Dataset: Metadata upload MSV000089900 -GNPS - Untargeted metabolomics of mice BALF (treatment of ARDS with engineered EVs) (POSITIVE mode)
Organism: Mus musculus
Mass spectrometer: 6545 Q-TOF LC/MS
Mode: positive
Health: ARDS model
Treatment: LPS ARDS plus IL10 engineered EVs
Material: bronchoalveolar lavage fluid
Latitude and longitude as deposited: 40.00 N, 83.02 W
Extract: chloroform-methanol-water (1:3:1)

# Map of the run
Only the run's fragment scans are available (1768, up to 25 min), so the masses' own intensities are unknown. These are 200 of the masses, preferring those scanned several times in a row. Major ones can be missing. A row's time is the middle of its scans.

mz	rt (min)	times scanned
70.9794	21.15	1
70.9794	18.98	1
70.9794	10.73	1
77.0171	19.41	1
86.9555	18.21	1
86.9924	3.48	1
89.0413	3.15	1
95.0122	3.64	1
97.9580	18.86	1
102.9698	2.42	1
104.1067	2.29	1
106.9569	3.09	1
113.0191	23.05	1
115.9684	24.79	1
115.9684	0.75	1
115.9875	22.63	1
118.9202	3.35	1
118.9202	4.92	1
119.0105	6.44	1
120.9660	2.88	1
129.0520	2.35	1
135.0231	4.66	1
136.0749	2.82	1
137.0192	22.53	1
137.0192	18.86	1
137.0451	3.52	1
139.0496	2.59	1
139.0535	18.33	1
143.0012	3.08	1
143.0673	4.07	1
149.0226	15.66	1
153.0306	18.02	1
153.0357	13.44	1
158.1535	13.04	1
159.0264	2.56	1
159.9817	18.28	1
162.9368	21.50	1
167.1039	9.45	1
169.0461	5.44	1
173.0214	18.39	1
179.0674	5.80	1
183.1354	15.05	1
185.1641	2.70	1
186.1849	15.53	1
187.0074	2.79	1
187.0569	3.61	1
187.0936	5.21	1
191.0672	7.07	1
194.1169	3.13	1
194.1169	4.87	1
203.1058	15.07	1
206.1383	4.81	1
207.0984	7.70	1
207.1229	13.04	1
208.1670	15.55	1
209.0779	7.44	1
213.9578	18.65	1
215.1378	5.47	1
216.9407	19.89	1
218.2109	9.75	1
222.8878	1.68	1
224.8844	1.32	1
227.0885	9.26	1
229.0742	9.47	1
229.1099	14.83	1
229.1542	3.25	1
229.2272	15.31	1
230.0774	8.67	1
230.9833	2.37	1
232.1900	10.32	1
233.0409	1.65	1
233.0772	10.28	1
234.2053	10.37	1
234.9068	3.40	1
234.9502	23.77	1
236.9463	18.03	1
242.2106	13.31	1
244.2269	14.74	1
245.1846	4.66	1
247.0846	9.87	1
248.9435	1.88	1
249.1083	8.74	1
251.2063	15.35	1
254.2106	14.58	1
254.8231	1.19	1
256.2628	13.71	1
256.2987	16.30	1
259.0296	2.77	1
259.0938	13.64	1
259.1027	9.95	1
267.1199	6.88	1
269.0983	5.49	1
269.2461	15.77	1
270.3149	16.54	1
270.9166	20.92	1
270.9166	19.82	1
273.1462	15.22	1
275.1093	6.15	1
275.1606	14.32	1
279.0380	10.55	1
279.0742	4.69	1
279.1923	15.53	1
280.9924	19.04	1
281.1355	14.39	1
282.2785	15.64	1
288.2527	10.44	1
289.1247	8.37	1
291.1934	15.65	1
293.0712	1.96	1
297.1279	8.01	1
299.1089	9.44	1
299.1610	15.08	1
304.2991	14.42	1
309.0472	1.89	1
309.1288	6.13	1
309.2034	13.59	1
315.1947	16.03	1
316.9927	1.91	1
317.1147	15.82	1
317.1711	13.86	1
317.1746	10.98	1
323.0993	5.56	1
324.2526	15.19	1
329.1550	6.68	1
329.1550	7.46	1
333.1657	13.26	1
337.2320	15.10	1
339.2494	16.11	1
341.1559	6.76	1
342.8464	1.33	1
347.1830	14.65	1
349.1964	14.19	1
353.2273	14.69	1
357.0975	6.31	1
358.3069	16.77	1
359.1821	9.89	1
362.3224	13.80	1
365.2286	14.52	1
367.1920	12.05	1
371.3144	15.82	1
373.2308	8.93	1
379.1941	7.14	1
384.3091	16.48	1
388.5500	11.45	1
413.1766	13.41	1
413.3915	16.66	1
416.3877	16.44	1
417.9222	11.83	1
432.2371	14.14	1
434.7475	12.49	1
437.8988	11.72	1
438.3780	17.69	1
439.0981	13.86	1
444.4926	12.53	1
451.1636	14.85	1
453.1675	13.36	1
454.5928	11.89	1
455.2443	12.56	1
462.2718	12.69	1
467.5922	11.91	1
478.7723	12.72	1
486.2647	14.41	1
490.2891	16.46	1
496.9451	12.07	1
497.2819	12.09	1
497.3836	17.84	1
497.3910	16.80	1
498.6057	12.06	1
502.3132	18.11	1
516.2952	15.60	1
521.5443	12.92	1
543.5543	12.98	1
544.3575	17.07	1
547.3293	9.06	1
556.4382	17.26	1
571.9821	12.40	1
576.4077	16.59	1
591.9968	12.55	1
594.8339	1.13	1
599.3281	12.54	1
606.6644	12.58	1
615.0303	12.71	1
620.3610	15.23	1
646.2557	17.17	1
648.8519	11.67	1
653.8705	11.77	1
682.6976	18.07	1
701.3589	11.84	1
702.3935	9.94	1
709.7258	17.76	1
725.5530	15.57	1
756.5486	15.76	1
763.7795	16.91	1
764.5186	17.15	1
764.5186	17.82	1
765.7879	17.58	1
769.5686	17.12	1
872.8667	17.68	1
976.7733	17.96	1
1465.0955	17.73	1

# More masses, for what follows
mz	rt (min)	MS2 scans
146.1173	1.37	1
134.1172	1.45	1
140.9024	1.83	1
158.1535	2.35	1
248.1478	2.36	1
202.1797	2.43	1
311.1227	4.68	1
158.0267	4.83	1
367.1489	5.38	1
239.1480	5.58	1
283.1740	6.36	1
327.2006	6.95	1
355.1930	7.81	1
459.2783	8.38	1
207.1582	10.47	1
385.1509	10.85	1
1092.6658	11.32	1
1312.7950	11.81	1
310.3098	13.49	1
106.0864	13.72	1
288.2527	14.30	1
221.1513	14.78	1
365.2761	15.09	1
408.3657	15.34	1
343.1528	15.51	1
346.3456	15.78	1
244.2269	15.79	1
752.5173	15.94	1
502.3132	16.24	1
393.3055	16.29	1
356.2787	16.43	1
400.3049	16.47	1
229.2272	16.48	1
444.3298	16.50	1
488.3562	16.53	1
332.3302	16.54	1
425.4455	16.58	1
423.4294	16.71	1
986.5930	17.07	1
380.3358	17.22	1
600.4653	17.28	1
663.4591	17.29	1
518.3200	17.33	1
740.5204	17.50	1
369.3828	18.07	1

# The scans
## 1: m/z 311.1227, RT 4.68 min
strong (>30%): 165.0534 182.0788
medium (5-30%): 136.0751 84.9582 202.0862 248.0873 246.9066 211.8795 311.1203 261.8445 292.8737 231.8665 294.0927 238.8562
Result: [M+H]+ of C14H18N2O6; probably Glutamyltyrosine, NC(CCC(=O)NC(Cc1ccc(O)cc1)C(=O)O)C(=O)O or a near isomer. Class: Carboxylic acids and derivatives.
Assigned peaks:
  136.0751 = C8H10NO+
  165.0534 = C9H9O3+
  182.0788 = C9H12NO3+
  202.0862 = C12H12NO2+
  294.0927 = C14H16NO6+ (loss of NH3)
  311.1203 = C14H19N2O6+ precursor
Candidates for C14H18N2O6 [M+H]+, with the chance of each:
  Glutamyltyrosine, NC(CCC(=O)NC(Cc1ccc(O)cc1)C(=O)O)C(=O)O, p=43%
  alpha-Glutamyl-Tyrosine, NC(CCC(=O)O)C(=O)NC(Cc1ccc(O)cc1)C(=O)O, p=7%
  NC(CCC(=O)NC(Cc1cccc(O)c1)C(=O)O)C(=O)O (in silico), p=4%
  none of these, p=46%

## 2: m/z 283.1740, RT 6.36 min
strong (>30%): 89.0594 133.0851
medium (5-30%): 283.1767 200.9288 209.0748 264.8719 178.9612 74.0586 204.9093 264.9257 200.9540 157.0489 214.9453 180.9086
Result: [M+H]+ of C12H26O7; best candidate, uncertain: Hexaethylene glycol, OCCOCCOCCOCCOCCOCCO. Class: Organooxygen compounds.
Assigned peaks:
  89.0594 = C4H9O2+
  133.0851 = C6H13O3+
  283.1767 = C12H27O7+ precursor
Candidates for C12H26O7 [M+H]+, with the chance of each:
  Hexaethylene glycol, OCCOCCOCCOCCOCCOCCO, p=58%
  none of these, p=42%

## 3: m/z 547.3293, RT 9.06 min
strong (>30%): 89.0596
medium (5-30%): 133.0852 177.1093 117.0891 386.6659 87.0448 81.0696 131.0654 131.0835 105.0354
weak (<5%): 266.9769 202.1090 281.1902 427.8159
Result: [M+H]+ of C24H50O13; probably dodecaethylene glycol, OCCOCCOCCOCCOCCOCCOCCOCCOCCOCCOCCOCCO or a near isomer. Class: Organooxygen compounds.
Assigned peaks:
  81.0696 = C6H9+
  87.0448 = C4H7O2+
  89.0596 = C4H9O2+
  117.0891 = C6H13O2+
  131.0835 = C10H11+
  133.0852 = C6H13O3+
  177.1093 = C8H17O4+
  281.1902 = C20H25O+
Candidates for C24H50O13 [M+H]+, with the chance of each:
  dodecaethylene glycol, OCCOCCOCCOCCOCCOCCOCCOCCOCCOCCOCCOCCO, p=39%
  none of these, p=61%

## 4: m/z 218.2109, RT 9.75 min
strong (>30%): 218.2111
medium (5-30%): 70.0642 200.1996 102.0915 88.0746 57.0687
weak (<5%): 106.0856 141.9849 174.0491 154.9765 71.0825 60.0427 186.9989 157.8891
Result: [M+H]+ of C12H27NO2; best candidate, uncertain: 2-[2-hydroxyethyl(octyl)amino]ethanol, CCCCCCCCN(CCO)CCO.
Assigned peaks:
  57.0687 = C4H9+
  60.0427 = C2H6NO+
  70.0642 = C4H8N+
  88.0746 = C4H10NO+
  102.0915 = C5H12NO+
  106.0856 = C4H12NO2+
  200.1996 = C12H26NO+ (loss of H2O)
  218.2111 = C12H28NO2+ precursor
Candidates, with the chance of each:
  2-[2-hydroxyethyl(octyl)amino]ethanol, CCCCCCCCN(CCO)CCO as [M+H]+, p=56%
  Dodecanoic acid, CCCCCCCCCCCC(=O)O as [M+NH4]+, p=7%
  none of these, p=37%

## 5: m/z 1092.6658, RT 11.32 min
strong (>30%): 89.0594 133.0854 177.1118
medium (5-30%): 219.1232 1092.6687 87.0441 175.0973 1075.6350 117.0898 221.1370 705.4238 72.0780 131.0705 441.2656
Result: [M+NH4]+ of C48H98O25; best candidate, uncertain: OCCOCCOCCOCCOCCOCCOCCOCCOCCOCCOCCOCCOCCOCCOCCOCCOCCOCCOCCOCCOCCOCCOCCOCCO.
Assigned peaks:
  87.0441 = C4H7O2+
  89.0594 = C4H9O2+
  117.0898 = C6H13O2+
  131.0705 = C6H11O3+
  133.0854 = C6H13O3+
  175.0973 = C8H15O4+
  177.1118 = C8H17O4+
  219.1232 = C10H19O5+
  221.1370 = C10H21O5+
  1075.6350 = C48H99O25+ (loss of NH3)
  1092.6687 = C48H102NO25+ precursor
Candidates for C48H98O25 [M+NH4]+, with the chance of each:
  OCCOCCOCCOCCOCCOCCOCCOCCOCCOCCOCCOCCOCCOCCOCCOCCOCCOCCOCCOCCOCCOCCOCCOCCO, p=66%
  none of these, p=34%

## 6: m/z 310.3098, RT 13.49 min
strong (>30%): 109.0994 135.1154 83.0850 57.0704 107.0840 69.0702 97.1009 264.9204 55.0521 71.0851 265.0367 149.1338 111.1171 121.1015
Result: Tentatively the lipid FA 20:1 amide (C20H39NO, [M+H]+).
Assigned peaks:
  55.0521 = C4H7+
  57.0704 = C4H9+
  69.0702 = C5H9+
  71.0851 = C5H11+
  83.0850 = C6H11+
  97.1009 = C7H13+
  107.0840 = C8H11+
  109.0994 = C8H13+
  111.1171 = C8H15+
  121.1015 = C9H13+
  135.1154 = C10H15+

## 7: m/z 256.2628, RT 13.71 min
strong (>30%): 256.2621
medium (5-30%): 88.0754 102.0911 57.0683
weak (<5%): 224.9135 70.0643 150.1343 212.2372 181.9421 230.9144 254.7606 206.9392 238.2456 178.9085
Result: Tentatively 4-Dodecylmorpholine, CCCCCCCCCCCCN1CCOCC1 or a related isomer (C16H33NO, [M+H]+). Class: Organonitrogen compounds.
Assigned peaks:
  57.0683 = C4H9+
  70.0643 = C4H8N+
  88.0754 = C4H10NO+
  102.0911 = C5H12NO+
  212.2372 = C14H30N+ (loss of C2H4O)
  256.2621 = C16H34NO+ precursor

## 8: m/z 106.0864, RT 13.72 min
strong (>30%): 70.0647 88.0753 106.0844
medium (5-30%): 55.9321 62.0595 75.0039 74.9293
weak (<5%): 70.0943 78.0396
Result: Diethanolamine, OCCNCCO; C4H11NO2, [M+H]+. No standard was run. Class: Organonitrogen compounds.
Assigned peaks:
  62.0595 = C2H8NO+ (loss of C2H4O)
  70.0647 = C4H8N+ (loss of 2 H2O)
  88.0753 = C4H10NO+ (loss of H2O)
  106.0844 = C4H12NO2+ precursor
Candidates for C4H11NO2 [M+H]+, with the chance of each:
  Diethanolamine, OCCNCCO, p=94%
  none of these, p=6%

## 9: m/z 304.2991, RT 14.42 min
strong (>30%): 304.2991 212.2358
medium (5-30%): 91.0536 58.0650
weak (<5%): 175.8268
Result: Benzododecinium, CCCCCCCCCCCC[N+](C)(C)Cc1ccccc1 or a close isomer (C21H38N, [M]+). Class: Benzene and substituted derivatives.
Assigned peaks:
  58.0650 = C3H8N+
  91.0536 = C7H7+
  212.2358 = C14H30N+ (loss of C7H8)
  304.2991 = C21H38N+ precursor

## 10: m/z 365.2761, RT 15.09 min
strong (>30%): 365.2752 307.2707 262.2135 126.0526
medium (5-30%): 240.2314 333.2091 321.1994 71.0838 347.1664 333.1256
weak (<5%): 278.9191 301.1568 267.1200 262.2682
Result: Lauramidopropyl betaine, CCCCCCCCCCCC(=O)NCCC[N+](C)(C)CC(=O)[O-] or a close isomer (C19H38N2O3, [M+Na]+). Class: Carboxylic acids and derivatives.
Assigned peaks:
  71.0838 = C5H11+
  240.2314 = C15H30NO+
  365.2752 = C19H38N2NaO3+ precursor

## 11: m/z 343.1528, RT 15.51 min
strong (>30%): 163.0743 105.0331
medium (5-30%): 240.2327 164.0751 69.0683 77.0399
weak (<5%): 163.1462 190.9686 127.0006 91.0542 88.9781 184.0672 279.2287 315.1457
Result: [M+H]+ of C20H22O5; best candidate, uncertain: Di(propylene glycol) dibenzoate, CC(COCC(C)OC(=O)c1ccccc1)OC(=O)c1ccccc1. Class: Benzene and substituted derivatives.
Assigned peaks:
  69.0683 = C5H9+
  77.0399 = C6H5+
  91.0542 = C7H7+
  105.0331 = C7H5O+
  127.0006 = C5H3O4+
  163.0743 = C10H11O2+
  163.1462 = C12H19+
Candidates for C20H22O5 [M+H]+, with the chance of each:
  Di(propylene glycol) dibenzoate, CC(COCC(C)OC(=O)c1ccccc1)OC(=O)c1ccccc1, p=58%
  2-(2-benzoyloxypropoxy)propyl benzoate, CC(COC(=O)c1ccccc1)OCC(C)OC(=O)c1ccccc1, p=11%
  3-(3-benzoyloxypropoxy)propyl benzoate, O=C(OCCCOCCCOC(=O)c1ccccc1)c1ccccc1, p=10%
  2-(1-benzoyloxypropan-2-yloxy)propyl benzoate, CC(COC(=O)c1ccccc1)OC(C)COC(=O)c1ccccc1, p=9%
  none of these, p=12%

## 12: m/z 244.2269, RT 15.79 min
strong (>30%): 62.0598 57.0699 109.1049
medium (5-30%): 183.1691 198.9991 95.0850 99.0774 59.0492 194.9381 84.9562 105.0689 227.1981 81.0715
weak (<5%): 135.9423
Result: Lipid: NAE 12:0 (C14H29NO2, [M+H]+).
Assigned peaks:
  57.0699 = C4H9+
  59.0492 = C3H7O+
  62.0598 = C2H8NO+
  95.0850 = C7H11+
  105.0689 = C8H9+
  227.1981 = C14H27O2+ (loss of NH3)

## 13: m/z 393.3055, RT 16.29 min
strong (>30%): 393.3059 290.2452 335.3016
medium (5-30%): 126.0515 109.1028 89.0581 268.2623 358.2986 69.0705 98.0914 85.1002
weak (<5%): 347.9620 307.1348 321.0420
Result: Tentatively Myristamidopropyl betaine, CCCCCCCCCCCCCC(=O)NCCC[N+](C)(C)CC(=O)[O-] or a related isomer (C21H42N2O3, [M+Na]+). A better scan would help confirm this.
Assigned peaks:
  69.0705 = C5H9+
  85.1002 = C6H13+
  126.0515 = C4H9NNaO2+
  268.2623 = C17H34NO+
  393.3059 = C21H42N2NaO3+ precursor

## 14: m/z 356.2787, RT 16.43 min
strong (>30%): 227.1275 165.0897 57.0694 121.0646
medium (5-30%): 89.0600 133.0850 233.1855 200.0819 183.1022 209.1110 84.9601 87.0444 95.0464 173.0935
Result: Likely CC(C)(C)CC(C)(C)c1ccc(OCCOCCOCCO)cc1 (C20H34O4, [M+NH4]+). Class: Benzene and substituted derivatives.
Assigned peaks:
  57.0694 = C4H9+
  87.0444 = C4H7O2+
  121.0646 = C8H9O+
  165.0897 = C10H13O2+
  173.0935 = C12H13O+
  183.1022 = C10H15O3+
  227.1275 = C12H19O4+
Candidates for C20H34O4 [M+NH4]+, with the chance of each:
  CC(C)(C)CC(C)(C)c1ccc(OCCOCCOCCO)cc1, p=71%
  none of these, p=29%

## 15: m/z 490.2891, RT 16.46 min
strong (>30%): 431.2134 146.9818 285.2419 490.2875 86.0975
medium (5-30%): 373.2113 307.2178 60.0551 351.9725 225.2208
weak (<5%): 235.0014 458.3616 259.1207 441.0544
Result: Tentatively the lipid LPC 14:0 (C22H46NO7P, [M+Na]+). A better scan would help confirm this.
Assigned peaks:
  86.0975 = C5H12N+
  225.2208 = C15H29O+
  285.2419 = C17H33O3+
  431.2134 = C19H37NaO7P+ (loss of C3H9N)
  490.2875 = C22H46NNaO7P+ precursor

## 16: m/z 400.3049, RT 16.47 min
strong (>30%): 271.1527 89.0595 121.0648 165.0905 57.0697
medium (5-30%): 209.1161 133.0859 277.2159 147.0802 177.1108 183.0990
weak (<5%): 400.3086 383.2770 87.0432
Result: Likely Triton X-45(n=4), CC(C)(C)CC(C)(C)c1ccc(OCCOCCOCCOCCO)cc1 (C22H38O5, [M+NH4]+). Class: Benzene and substituted derivatives.
Assigned peaks:
  57.0697 = C4H9+
  121.0648 = C8H9O+
  147.0802 = C10H11O+
  165.0905 = C10H13O2+
  183.0990 = C10H15O3+
  209.1161 = C12H17O3+
  271.1527 = C14H23O5+
Candidates for C22H38O5 [M+NH4]+, with the chance of each:
  Triton X-45(n=4), CC(C)(C)CC(C)(C)c1ccc(OCCOCCOCCOCCO)cc1, p=79%
  none of these, p=21%

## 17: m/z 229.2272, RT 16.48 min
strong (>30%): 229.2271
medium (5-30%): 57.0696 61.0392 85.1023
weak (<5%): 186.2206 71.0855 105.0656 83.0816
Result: [M+H]+ of C13H28N2O; probably dodecylurea, CCCCCCCCCCCCNC(N)=O or a near isomer. Class: Carboximidic acids and derivatives.
Assigned peaks:
  57.0696 = C4H9+
  71.0855 = C5H11+
  85.1023 = C6H13+
  186.2206 = C12H28N+ (loss of HNCO)
  229.2271 = C13H29N2O+ precursor

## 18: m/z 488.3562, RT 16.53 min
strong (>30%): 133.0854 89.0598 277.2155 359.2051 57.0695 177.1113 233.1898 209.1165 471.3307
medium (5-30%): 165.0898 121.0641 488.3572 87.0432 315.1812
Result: [M+NH4]+ of C26H46O7; best candidate, uncertain: CC(C)(C)CC(C)(C)c1ccc(OCCOCCOCCOCCOCCOCCO)cc1. Class: Benzene and substituted derivatives.
Assigned peaks:
  57.0695 = C4H9+
  87.0432 = C4H7O2+
  121.0641 = C8H9O+
  165.0898 = C10H13O2+
  209.1165 = C12H17O3+
  233.1898 = C16H25O+
  315.1812 = C16H27O6+
  359.2051 = C18H31O7+
  471.3307 = C26H47O7+ (loss of NH3)
  488.3572 = C26H50NO7+ precursor
Candidates for C26H46O7 [M+NH4]+, with the chance of each:
  CC(C)(C)CC(C)(C)c1ccc(OCCOCCOCCOCCOCCOCCO)cc1, p=70%
  none of these, p=30%

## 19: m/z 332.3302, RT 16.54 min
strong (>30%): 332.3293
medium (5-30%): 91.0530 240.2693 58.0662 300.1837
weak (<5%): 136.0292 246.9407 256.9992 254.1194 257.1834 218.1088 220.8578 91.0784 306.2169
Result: Benzyl-dimethyl-tetradecylammonium, CCCCCCCCCCCCCC[N+](C)(C)Cc1ccccc1 or a close isomer (C23H42N, [M]+). Class: Benzene and substituted derivatives.
Assigned peaks:
  58.0662 = C3H8N+
  91.0530 = C7H7+
  240.2693 = C16H34N+ (loss of C7H8)
  332.3293 = C23H42N+ precursor

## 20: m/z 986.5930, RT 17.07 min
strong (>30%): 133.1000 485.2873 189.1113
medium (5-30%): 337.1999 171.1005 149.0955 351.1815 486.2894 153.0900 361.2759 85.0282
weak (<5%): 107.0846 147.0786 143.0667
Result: Likely CCCc1ccc(C2OC(C(O)CO)C3OC(c4ccc(CCC)cc4)OC(CCC)C3O2)cc1 (C29H40O6, [2M+NH4]+). This ion alone may not settle the call.
Assigned peaks:
  85.0282 = C4H5O2+
  133.1000 = C10H13+
  149.0955 = C10H13O+
  153.0900 = C9H13O2+
  171.1005 = C9H15O3+
  189.1113 = C9H17O4+
  337.1999 = C19H29O5+

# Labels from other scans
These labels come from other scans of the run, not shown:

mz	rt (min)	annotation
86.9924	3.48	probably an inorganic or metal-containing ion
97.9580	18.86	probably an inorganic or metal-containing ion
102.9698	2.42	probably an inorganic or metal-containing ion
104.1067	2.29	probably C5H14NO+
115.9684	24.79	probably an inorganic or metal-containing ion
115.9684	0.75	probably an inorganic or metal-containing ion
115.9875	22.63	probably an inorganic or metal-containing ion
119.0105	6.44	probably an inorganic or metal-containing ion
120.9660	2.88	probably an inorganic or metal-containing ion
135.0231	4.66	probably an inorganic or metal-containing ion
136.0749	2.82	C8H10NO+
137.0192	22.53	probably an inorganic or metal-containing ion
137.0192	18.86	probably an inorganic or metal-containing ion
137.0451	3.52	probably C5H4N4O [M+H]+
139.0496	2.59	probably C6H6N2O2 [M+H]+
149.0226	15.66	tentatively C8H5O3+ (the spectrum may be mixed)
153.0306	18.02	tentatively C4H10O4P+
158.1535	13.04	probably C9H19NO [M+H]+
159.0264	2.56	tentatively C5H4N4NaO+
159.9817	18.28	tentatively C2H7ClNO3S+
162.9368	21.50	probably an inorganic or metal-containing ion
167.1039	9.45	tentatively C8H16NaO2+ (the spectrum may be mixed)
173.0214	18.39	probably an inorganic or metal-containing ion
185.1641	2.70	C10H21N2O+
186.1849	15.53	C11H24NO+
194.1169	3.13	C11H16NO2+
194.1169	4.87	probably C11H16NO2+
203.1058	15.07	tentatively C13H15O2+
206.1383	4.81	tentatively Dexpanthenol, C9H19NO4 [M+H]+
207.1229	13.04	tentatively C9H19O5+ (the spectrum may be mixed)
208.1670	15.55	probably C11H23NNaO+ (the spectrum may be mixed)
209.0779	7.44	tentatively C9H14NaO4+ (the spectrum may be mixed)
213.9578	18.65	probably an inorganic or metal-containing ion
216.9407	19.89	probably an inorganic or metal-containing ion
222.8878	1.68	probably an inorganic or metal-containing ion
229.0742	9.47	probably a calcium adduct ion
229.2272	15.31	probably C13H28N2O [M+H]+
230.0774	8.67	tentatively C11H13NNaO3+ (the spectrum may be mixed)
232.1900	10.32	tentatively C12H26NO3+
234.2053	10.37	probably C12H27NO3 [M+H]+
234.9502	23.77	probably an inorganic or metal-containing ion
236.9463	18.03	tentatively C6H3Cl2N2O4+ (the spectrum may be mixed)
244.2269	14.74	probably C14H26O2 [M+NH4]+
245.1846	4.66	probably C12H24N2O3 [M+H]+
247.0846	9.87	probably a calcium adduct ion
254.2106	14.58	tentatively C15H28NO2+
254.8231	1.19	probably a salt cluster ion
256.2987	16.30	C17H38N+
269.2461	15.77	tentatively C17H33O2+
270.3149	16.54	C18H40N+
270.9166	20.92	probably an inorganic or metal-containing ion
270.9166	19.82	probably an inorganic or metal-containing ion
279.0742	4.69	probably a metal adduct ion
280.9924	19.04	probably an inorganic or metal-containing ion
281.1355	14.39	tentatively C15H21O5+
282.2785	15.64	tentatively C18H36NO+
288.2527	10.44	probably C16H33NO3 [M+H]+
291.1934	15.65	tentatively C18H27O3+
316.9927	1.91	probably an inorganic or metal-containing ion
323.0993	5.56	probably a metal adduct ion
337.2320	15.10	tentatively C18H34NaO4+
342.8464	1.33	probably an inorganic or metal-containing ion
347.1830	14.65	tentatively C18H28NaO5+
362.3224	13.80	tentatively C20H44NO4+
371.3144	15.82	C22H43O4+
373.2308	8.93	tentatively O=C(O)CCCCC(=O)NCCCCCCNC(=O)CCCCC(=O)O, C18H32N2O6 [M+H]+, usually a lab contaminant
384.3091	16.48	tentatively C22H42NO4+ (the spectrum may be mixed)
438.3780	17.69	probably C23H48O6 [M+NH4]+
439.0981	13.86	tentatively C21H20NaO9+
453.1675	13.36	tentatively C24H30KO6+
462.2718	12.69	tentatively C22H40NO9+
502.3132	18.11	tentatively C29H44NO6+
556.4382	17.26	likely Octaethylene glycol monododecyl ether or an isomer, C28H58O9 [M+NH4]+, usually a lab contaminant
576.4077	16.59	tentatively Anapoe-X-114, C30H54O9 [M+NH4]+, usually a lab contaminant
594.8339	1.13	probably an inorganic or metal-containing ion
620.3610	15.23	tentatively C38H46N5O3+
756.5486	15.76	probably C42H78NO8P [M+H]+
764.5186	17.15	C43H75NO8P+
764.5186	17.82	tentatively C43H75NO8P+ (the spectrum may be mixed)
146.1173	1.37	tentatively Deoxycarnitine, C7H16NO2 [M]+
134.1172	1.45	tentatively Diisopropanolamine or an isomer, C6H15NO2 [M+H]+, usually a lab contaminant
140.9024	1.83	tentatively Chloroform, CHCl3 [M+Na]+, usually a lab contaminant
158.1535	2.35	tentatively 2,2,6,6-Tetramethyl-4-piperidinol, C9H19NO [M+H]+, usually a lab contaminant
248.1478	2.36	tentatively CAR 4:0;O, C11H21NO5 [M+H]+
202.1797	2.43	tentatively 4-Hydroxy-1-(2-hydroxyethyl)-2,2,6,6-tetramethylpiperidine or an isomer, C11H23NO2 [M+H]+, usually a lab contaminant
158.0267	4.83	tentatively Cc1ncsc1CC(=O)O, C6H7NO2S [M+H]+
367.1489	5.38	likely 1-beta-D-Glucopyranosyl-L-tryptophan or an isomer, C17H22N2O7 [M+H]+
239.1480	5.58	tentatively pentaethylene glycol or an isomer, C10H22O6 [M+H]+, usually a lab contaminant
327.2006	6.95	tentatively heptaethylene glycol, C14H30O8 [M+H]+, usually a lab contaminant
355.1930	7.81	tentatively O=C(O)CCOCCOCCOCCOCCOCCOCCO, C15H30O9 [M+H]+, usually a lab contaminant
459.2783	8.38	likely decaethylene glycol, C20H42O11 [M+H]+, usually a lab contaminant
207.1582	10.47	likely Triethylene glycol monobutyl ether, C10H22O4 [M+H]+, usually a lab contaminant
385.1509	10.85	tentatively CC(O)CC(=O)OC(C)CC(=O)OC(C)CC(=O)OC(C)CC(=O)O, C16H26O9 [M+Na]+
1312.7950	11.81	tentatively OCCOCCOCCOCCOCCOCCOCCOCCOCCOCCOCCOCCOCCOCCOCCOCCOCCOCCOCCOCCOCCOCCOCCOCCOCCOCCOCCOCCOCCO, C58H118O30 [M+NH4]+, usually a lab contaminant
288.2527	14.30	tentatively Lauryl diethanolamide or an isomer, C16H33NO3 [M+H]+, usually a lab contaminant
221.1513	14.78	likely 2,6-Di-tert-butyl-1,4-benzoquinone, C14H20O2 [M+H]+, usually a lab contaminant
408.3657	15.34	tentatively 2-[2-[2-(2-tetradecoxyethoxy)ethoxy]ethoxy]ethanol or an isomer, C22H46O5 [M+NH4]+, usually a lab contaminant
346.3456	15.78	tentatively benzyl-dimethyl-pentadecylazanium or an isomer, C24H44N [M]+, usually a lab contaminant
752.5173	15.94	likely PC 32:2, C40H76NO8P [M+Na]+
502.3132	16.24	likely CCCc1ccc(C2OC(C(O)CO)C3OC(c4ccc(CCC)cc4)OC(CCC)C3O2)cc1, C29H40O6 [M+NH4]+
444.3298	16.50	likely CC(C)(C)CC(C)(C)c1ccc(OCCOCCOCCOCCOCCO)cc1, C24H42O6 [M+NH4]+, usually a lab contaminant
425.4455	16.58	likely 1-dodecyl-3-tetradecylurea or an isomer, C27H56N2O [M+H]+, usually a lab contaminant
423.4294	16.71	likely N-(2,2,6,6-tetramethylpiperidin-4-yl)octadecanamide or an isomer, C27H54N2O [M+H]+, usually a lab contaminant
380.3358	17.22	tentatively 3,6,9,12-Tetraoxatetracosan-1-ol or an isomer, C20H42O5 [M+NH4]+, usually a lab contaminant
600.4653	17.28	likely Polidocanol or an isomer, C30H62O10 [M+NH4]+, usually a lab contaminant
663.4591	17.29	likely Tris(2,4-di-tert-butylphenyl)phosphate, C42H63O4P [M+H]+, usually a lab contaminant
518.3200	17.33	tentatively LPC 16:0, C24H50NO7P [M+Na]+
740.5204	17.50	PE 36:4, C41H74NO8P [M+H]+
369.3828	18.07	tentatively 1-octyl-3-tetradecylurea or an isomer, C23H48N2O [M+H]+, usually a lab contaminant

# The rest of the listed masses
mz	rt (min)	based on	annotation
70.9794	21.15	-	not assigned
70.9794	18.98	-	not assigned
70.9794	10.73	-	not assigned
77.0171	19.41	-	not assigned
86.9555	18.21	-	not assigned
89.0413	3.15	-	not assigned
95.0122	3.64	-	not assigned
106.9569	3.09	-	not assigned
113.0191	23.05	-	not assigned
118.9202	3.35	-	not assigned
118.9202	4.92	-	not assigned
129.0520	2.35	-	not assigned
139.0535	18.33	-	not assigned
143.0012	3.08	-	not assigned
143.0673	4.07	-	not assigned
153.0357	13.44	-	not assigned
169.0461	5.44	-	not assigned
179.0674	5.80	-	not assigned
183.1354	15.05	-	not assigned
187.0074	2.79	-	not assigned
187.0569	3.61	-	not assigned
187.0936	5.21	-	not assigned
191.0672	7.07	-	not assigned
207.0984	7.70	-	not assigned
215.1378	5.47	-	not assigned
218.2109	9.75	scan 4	tentatively 2-[2-hydroxyethyl(octyl)amino]ethanol, C12H27NO2 [M+H]+, usually a lab contaminant
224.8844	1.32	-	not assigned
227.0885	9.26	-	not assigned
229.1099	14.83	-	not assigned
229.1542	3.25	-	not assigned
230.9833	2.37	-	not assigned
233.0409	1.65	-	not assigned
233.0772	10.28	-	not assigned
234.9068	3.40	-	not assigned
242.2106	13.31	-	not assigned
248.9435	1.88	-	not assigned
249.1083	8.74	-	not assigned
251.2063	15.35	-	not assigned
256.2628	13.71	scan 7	tentatively 4-Dodecylmorpholine or an isomer, C16H33NO [M+H]+, usually a lab contaminant
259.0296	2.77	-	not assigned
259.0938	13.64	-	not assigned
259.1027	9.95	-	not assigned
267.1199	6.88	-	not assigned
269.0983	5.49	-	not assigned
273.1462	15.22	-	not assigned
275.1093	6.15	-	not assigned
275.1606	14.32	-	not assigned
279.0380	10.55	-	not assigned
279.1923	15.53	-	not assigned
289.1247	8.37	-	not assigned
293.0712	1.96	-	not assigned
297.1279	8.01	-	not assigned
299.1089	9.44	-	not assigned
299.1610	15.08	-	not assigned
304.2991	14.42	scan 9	Benzododecinium or an isomer, C21H38N [M]+, usually a lab contaminant
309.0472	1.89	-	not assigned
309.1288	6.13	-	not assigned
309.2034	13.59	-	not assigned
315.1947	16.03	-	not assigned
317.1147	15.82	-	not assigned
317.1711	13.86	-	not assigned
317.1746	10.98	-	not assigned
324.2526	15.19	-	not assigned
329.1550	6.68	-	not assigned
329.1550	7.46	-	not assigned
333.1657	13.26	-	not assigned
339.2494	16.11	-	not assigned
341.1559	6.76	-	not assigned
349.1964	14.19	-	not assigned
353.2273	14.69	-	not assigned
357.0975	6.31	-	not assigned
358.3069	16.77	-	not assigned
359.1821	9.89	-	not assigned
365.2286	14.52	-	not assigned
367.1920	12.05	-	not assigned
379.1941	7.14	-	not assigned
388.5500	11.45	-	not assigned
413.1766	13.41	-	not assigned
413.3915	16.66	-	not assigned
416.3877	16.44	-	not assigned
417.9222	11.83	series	likely a PEG-type polymer or detergent, in a series with steps of C2H4O
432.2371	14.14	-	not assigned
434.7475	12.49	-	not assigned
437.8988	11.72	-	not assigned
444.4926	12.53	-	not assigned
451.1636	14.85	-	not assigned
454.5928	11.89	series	likely a PEG-type polymer or detergent, in a series with steps of C2H4O
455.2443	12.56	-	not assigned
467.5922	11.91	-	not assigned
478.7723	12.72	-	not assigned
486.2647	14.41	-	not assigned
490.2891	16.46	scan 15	tentatively LPC 14:0, C22H46NO7P [M+Na]+
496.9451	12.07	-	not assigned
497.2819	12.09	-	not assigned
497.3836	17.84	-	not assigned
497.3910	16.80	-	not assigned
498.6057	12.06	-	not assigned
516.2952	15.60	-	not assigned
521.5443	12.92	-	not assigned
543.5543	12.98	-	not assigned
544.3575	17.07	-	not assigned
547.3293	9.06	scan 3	likely dodecaethylene glycol or an isomer, C24H50O13 [M+H]+, usually a lab contaminant
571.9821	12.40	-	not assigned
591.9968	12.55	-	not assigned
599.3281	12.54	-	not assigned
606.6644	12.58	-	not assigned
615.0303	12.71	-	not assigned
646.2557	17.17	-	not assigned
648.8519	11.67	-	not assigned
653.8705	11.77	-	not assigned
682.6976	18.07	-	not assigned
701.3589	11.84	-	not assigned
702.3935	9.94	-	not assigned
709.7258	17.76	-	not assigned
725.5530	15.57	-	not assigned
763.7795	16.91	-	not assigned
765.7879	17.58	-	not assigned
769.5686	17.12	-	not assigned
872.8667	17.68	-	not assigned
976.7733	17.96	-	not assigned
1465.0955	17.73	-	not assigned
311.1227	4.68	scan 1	likely Glutamyltyrosine or an isomer, C14H18N2O6 [M+H]+
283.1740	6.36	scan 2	tentatively Hexaethylene glycol, C12H26O7 [M+H]+, usually a lab contaminant
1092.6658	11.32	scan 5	tentatively OCCOCCOCCOCCOCCOCCOCCOCCOCCOCCOCCOCCOCCOCCOCCOCCOCCOCCOCCOCCOCCOCCOCCOCCO, C48H98O25 [M+NH4]+, usually a lab contaminant
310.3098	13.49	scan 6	tentatively FA 20:1 amide, C20H39NO [M+H]+
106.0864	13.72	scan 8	Diethanolamine, C4H11NO2 [M+H]+, usually a lab contaminant
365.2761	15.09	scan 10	Lauramidopropyl betaine or an isomer, C19H38N2O3 [M+Na]+, usually a lab contaminant
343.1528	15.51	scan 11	tentatively Di(propylene glycol) dibenzoate, C20H22O5 [M+H]+, usually a lab contaminant
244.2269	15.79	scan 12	NAE 12:0, C14H29NO2 [M+H]+
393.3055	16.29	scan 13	tentatively Myristamidopropyl betaine or an isomer, C21H42N2O3 [M+Na]+, usually a lab contaminant
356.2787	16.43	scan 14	likely CC(C)(C)CC(C)(C)c1ccc(OCCOCCOCCO)cc1, C20H34O4 [M+NH4]+, usually a lab contaminant
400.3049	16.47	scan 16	likely Triton X-45(n=4), C22H38O5 [M+NH4]+, usually a lab contaminant
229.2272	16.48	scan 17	likely dodecylurea or an isomer, C13H28N2O [M+H]+, usually a lab contaminant
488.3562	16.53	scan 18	tentatively CC(C)(C)CC(C)(C)c1ccc(OCCOCCOCCOCCOCCOCCO)cc1, C26H46O7 [M+NH4]+, usually a lab contaminant
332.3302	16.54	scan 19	Benzyl-dimethyl-tetradecylammonium or an isomer, C23H42N [M]+, usually a lab contaminant
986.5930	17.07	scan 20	likely CCCc1ccc(C2OC(C(O)CO)C3OC(c4ccc(CCC)cc4)OC(CCC)C3O2)cc1, C29H40O6 [2M+NH4]+

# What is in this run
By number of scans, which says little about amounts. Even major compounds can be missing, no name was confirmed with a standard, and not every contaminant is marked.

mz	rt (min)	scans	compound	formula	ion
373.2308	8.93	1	tentatively O=C(O)CCCCC(=O)NCCCCCCNC(=O)CCCCC(=O)O, usually a lab contaminant	C18H32N2O6	[M+H]+
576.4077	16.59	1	tentatively Anapoe-X-114, usually a lab contaminant	C30H54O9	[M+NH4]+
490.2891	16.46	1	tentatively LPC 14:0	C22H46NO7P	[M+Na]+
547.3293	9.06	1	likely dodecaethylene glycol or an isomer, usually a lab contaminant	C24H50O13	[M+H]+
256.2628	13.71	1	tentatively 4-Dodecylmorpholine or an isomer, usually a lab contaminant	C16H33NO	[M+H]+
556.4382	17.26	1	likely Octaethylene glycol monododecyl ether or an isomer, usually a lab contaminant	C28H58O9	[M+NH4]+
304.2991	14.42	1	Benzododecinium or an isomer, usually a lab contaminant	C21H38N	[M]+
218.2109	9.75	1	tentatively 2-[2-hydroxyethyl(octyl)amino]ethanol, usually a lab contaminant	C12H27NO2	[M+H]+
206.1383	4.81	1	tentatively Dexpanthenol	C9H19NO4	[M+H]+
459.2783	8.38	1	likely decaethylene glycol, usually a lab contaminant	C20H42O11	[M+H]+
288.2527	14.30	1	tentatively Lauryl diethanolamide or an isomer, usually a lab contaminant	C16H33NO3	[M+H]+
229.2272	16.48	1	likely dodecylurea or an isomer, usually a lab contaminant	C13H28N2O	[M+H]+
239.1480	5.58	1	tentatively pentaethylene glycol or an isomer, usually a lab contaminant	C10H22O6	[M+H]+
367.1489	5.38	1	likely 1-beta-D-Glucopyranosyl-L-tryptophan or an isomer	C17H22N2O7	[M+H]+
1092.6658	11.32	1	tentatively OCCOCCOCCOCCOCCOCCOCCOCCOCCOCCOCCOCCOCCOCCOCCOCCOCCOCCOCCOCCOCCOCCOCCOCCO, usually a lab contaminant	C48H98O25	[M+NH4]+
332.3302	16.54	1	Benzyl-dimethyl-tetradecylammonium or an isomer, usually a lab contaminant	C23H42N	[M]+
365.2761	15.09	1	Lauramidopropyl betaine or an isomer, usually a lab contaminant	C19H38N2O3	[M+Na]+
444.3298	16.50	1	likely CC(C)(C)CC(C)(C)c1ccc(OCCOCCOCCOCCOCCO)cc1, usually a lab contaminant	C24H42O6	[M+NH4]+
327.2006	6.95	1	tentatively heptaethylene glycol, usually a lab contaminant	C14H30O8	[M+H]+
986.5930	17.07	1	likely CCCc1ccc(C2OC(C(O)CO)C3OC(c4ccc(CCC)cc4)OC(CCC)C3O2)cc1	C29H40O6	[2M+NH4]+
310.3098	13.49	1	tentatively FA 20:1 amide	C20H39NO	[M+H]+
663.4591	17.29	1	likely Tris(2,4-di-tert-butylphenyl)phosphate, usually a lab contaminant	C42H63O4P	[M+H]+
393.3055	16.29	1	tentatively Myristamidopropyl betaine or an isomer, usually a lab contaminant	C21H42N2O3	[M+Na]+
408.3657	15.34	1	tentatively 2-[2-[2-(2-tetradecoxyethoxy)ethoxy]ethoxy]ethanol or an isomer, usually a lab contaminant	C22H46O5	[M+NH4]+
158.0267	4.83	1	tentatively Cc1ncsc1CC(=O)O	C6H7NO2S	[M+H]+
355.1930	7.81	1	tentatively O=C(O)CCOCCOCCOCCOCCOCCOCCO, usually a lab contaminant	C15H30O9	[M+H]+
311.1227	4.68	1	likely Glutamyltyrosine or an isomer	C14H18N2O6	[M+H]+
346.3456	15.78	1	tentatively benzyl-dimethyl-pentadecylazanium or an isomer, usually a lab contaminant	C24H44N	[M]+
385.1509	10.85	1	tentatively CC(O)CC(=O)OC(C)CC(=O)OC(C)CC(=O)OC(C)CC(=O)O	C16H26O9	[M+Na]+
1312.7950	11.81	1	tentatively OCCOCCOCCOCCOCCOCCOCCOCCOCCOCCOCCOCCOCCOCCOCCOCCOCCOCCOCCOCCOCCOCCOCCOCCOCCOCCOCCOCCOCCO, usually a lab contaminant	C58H118O30	[M+NH4]+
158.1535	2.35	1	tentatively 2,2,6,6-Tetramethyl-4-piperidinol, usually a lab contaminant	C9H19NO	[M+H]+
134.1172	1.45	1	tentatively Diisopropanolamine or an isomer, usually a lab contaminant	C6H15NO2	[M+H]+
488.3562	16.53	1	tentatively CC(C)(C)CC(C)(C)c1ccc(OCCOCCOCCOCCOCCOCCO)cc1, usually a lab contaminant	C26H46O7	[M+NH4]+
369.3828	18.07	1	tentatively 1-octyl-3-tetradecylurea or an isomer, usually a lab contaminant	C23H48N2O	[M+H]+
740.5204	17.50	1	PE 36:4	C41H74NO8P	[M+H]+
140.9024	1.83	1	tentatively Chloroform, usually a lab contaminant	CHCl3	[M+Na]+
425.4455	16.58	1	likely 1-dodecyl-3-tetradecylurea or an isomer, usually a lab contaminant	C27H56N2O	[M+H]+
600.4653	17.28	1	likely Polidocanol or an isomer, usually a lab contaminant	C30H62O10	[M+NH4]+
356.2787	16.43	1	likely CC(C)(C)CC(C)(C)c1ccc(OCCOCCOCCO)cc1, usually a lab contaminant	C20H34O4	[M+NH4]+
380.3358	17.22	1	tentatively 3,6,9,12-Tetraoxatetracosan-1-ol or an isomer, usually a lab contaminant	C20H42O5	[M+NH4]+
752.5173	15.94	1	likely PC 32:2	C40H76NO8P	[M+Na]+
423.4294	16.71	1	likely N-(2,2,6,6-tetramethylpiperidin-4-yl)octadecanamide or an isomer, usually a lab contaminant	C27H54N2O	[M+H]+
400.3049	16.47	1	likely Triton X-45(n=4), usually a lab contaminant	C22H38O5	[M+NH4]+
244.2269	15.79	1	NAE 12:0	C14H29NO2	[M+H]+
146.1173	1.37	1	tentatively Deoxycarnitine	C7H16NO2	[M]+
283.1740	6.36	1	tentatively Hexaethylene glycol, usually a lab contaminant	C12H26O7	[M+H]+
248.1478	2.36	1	tentatively CAR 4:0;O	C11H21NO5	[M+H]+
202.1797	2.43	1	tentatively 4-Hydroxy-1-(2-hydroxyethyl)-2,2,6,6-tetramethylpiperidine or an isomer, usually a lab contaminant	C11H23NO2	[M+H]+
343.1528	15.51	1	tentatively Di(propylene glycol) dibenzoate, usually a lab contaminant	C20H22O5	[M+H]+
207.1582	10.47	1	likely Triethylene glycol monobutyl ether, usually a lab contaminant	C10H22O4	[M+H]+
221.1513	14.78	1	likely 2,6-Di-tert-butyl-1,4-benzoquinone, usually a lab contaminant	C14H20O2	[M+H]+
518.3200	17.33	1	tentatively LPC 16:0	C24H50NO7P	[M+Na]+
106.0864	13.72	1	Diethanolamine, usually a lab contaminant	C4H11NO2	[M+H]+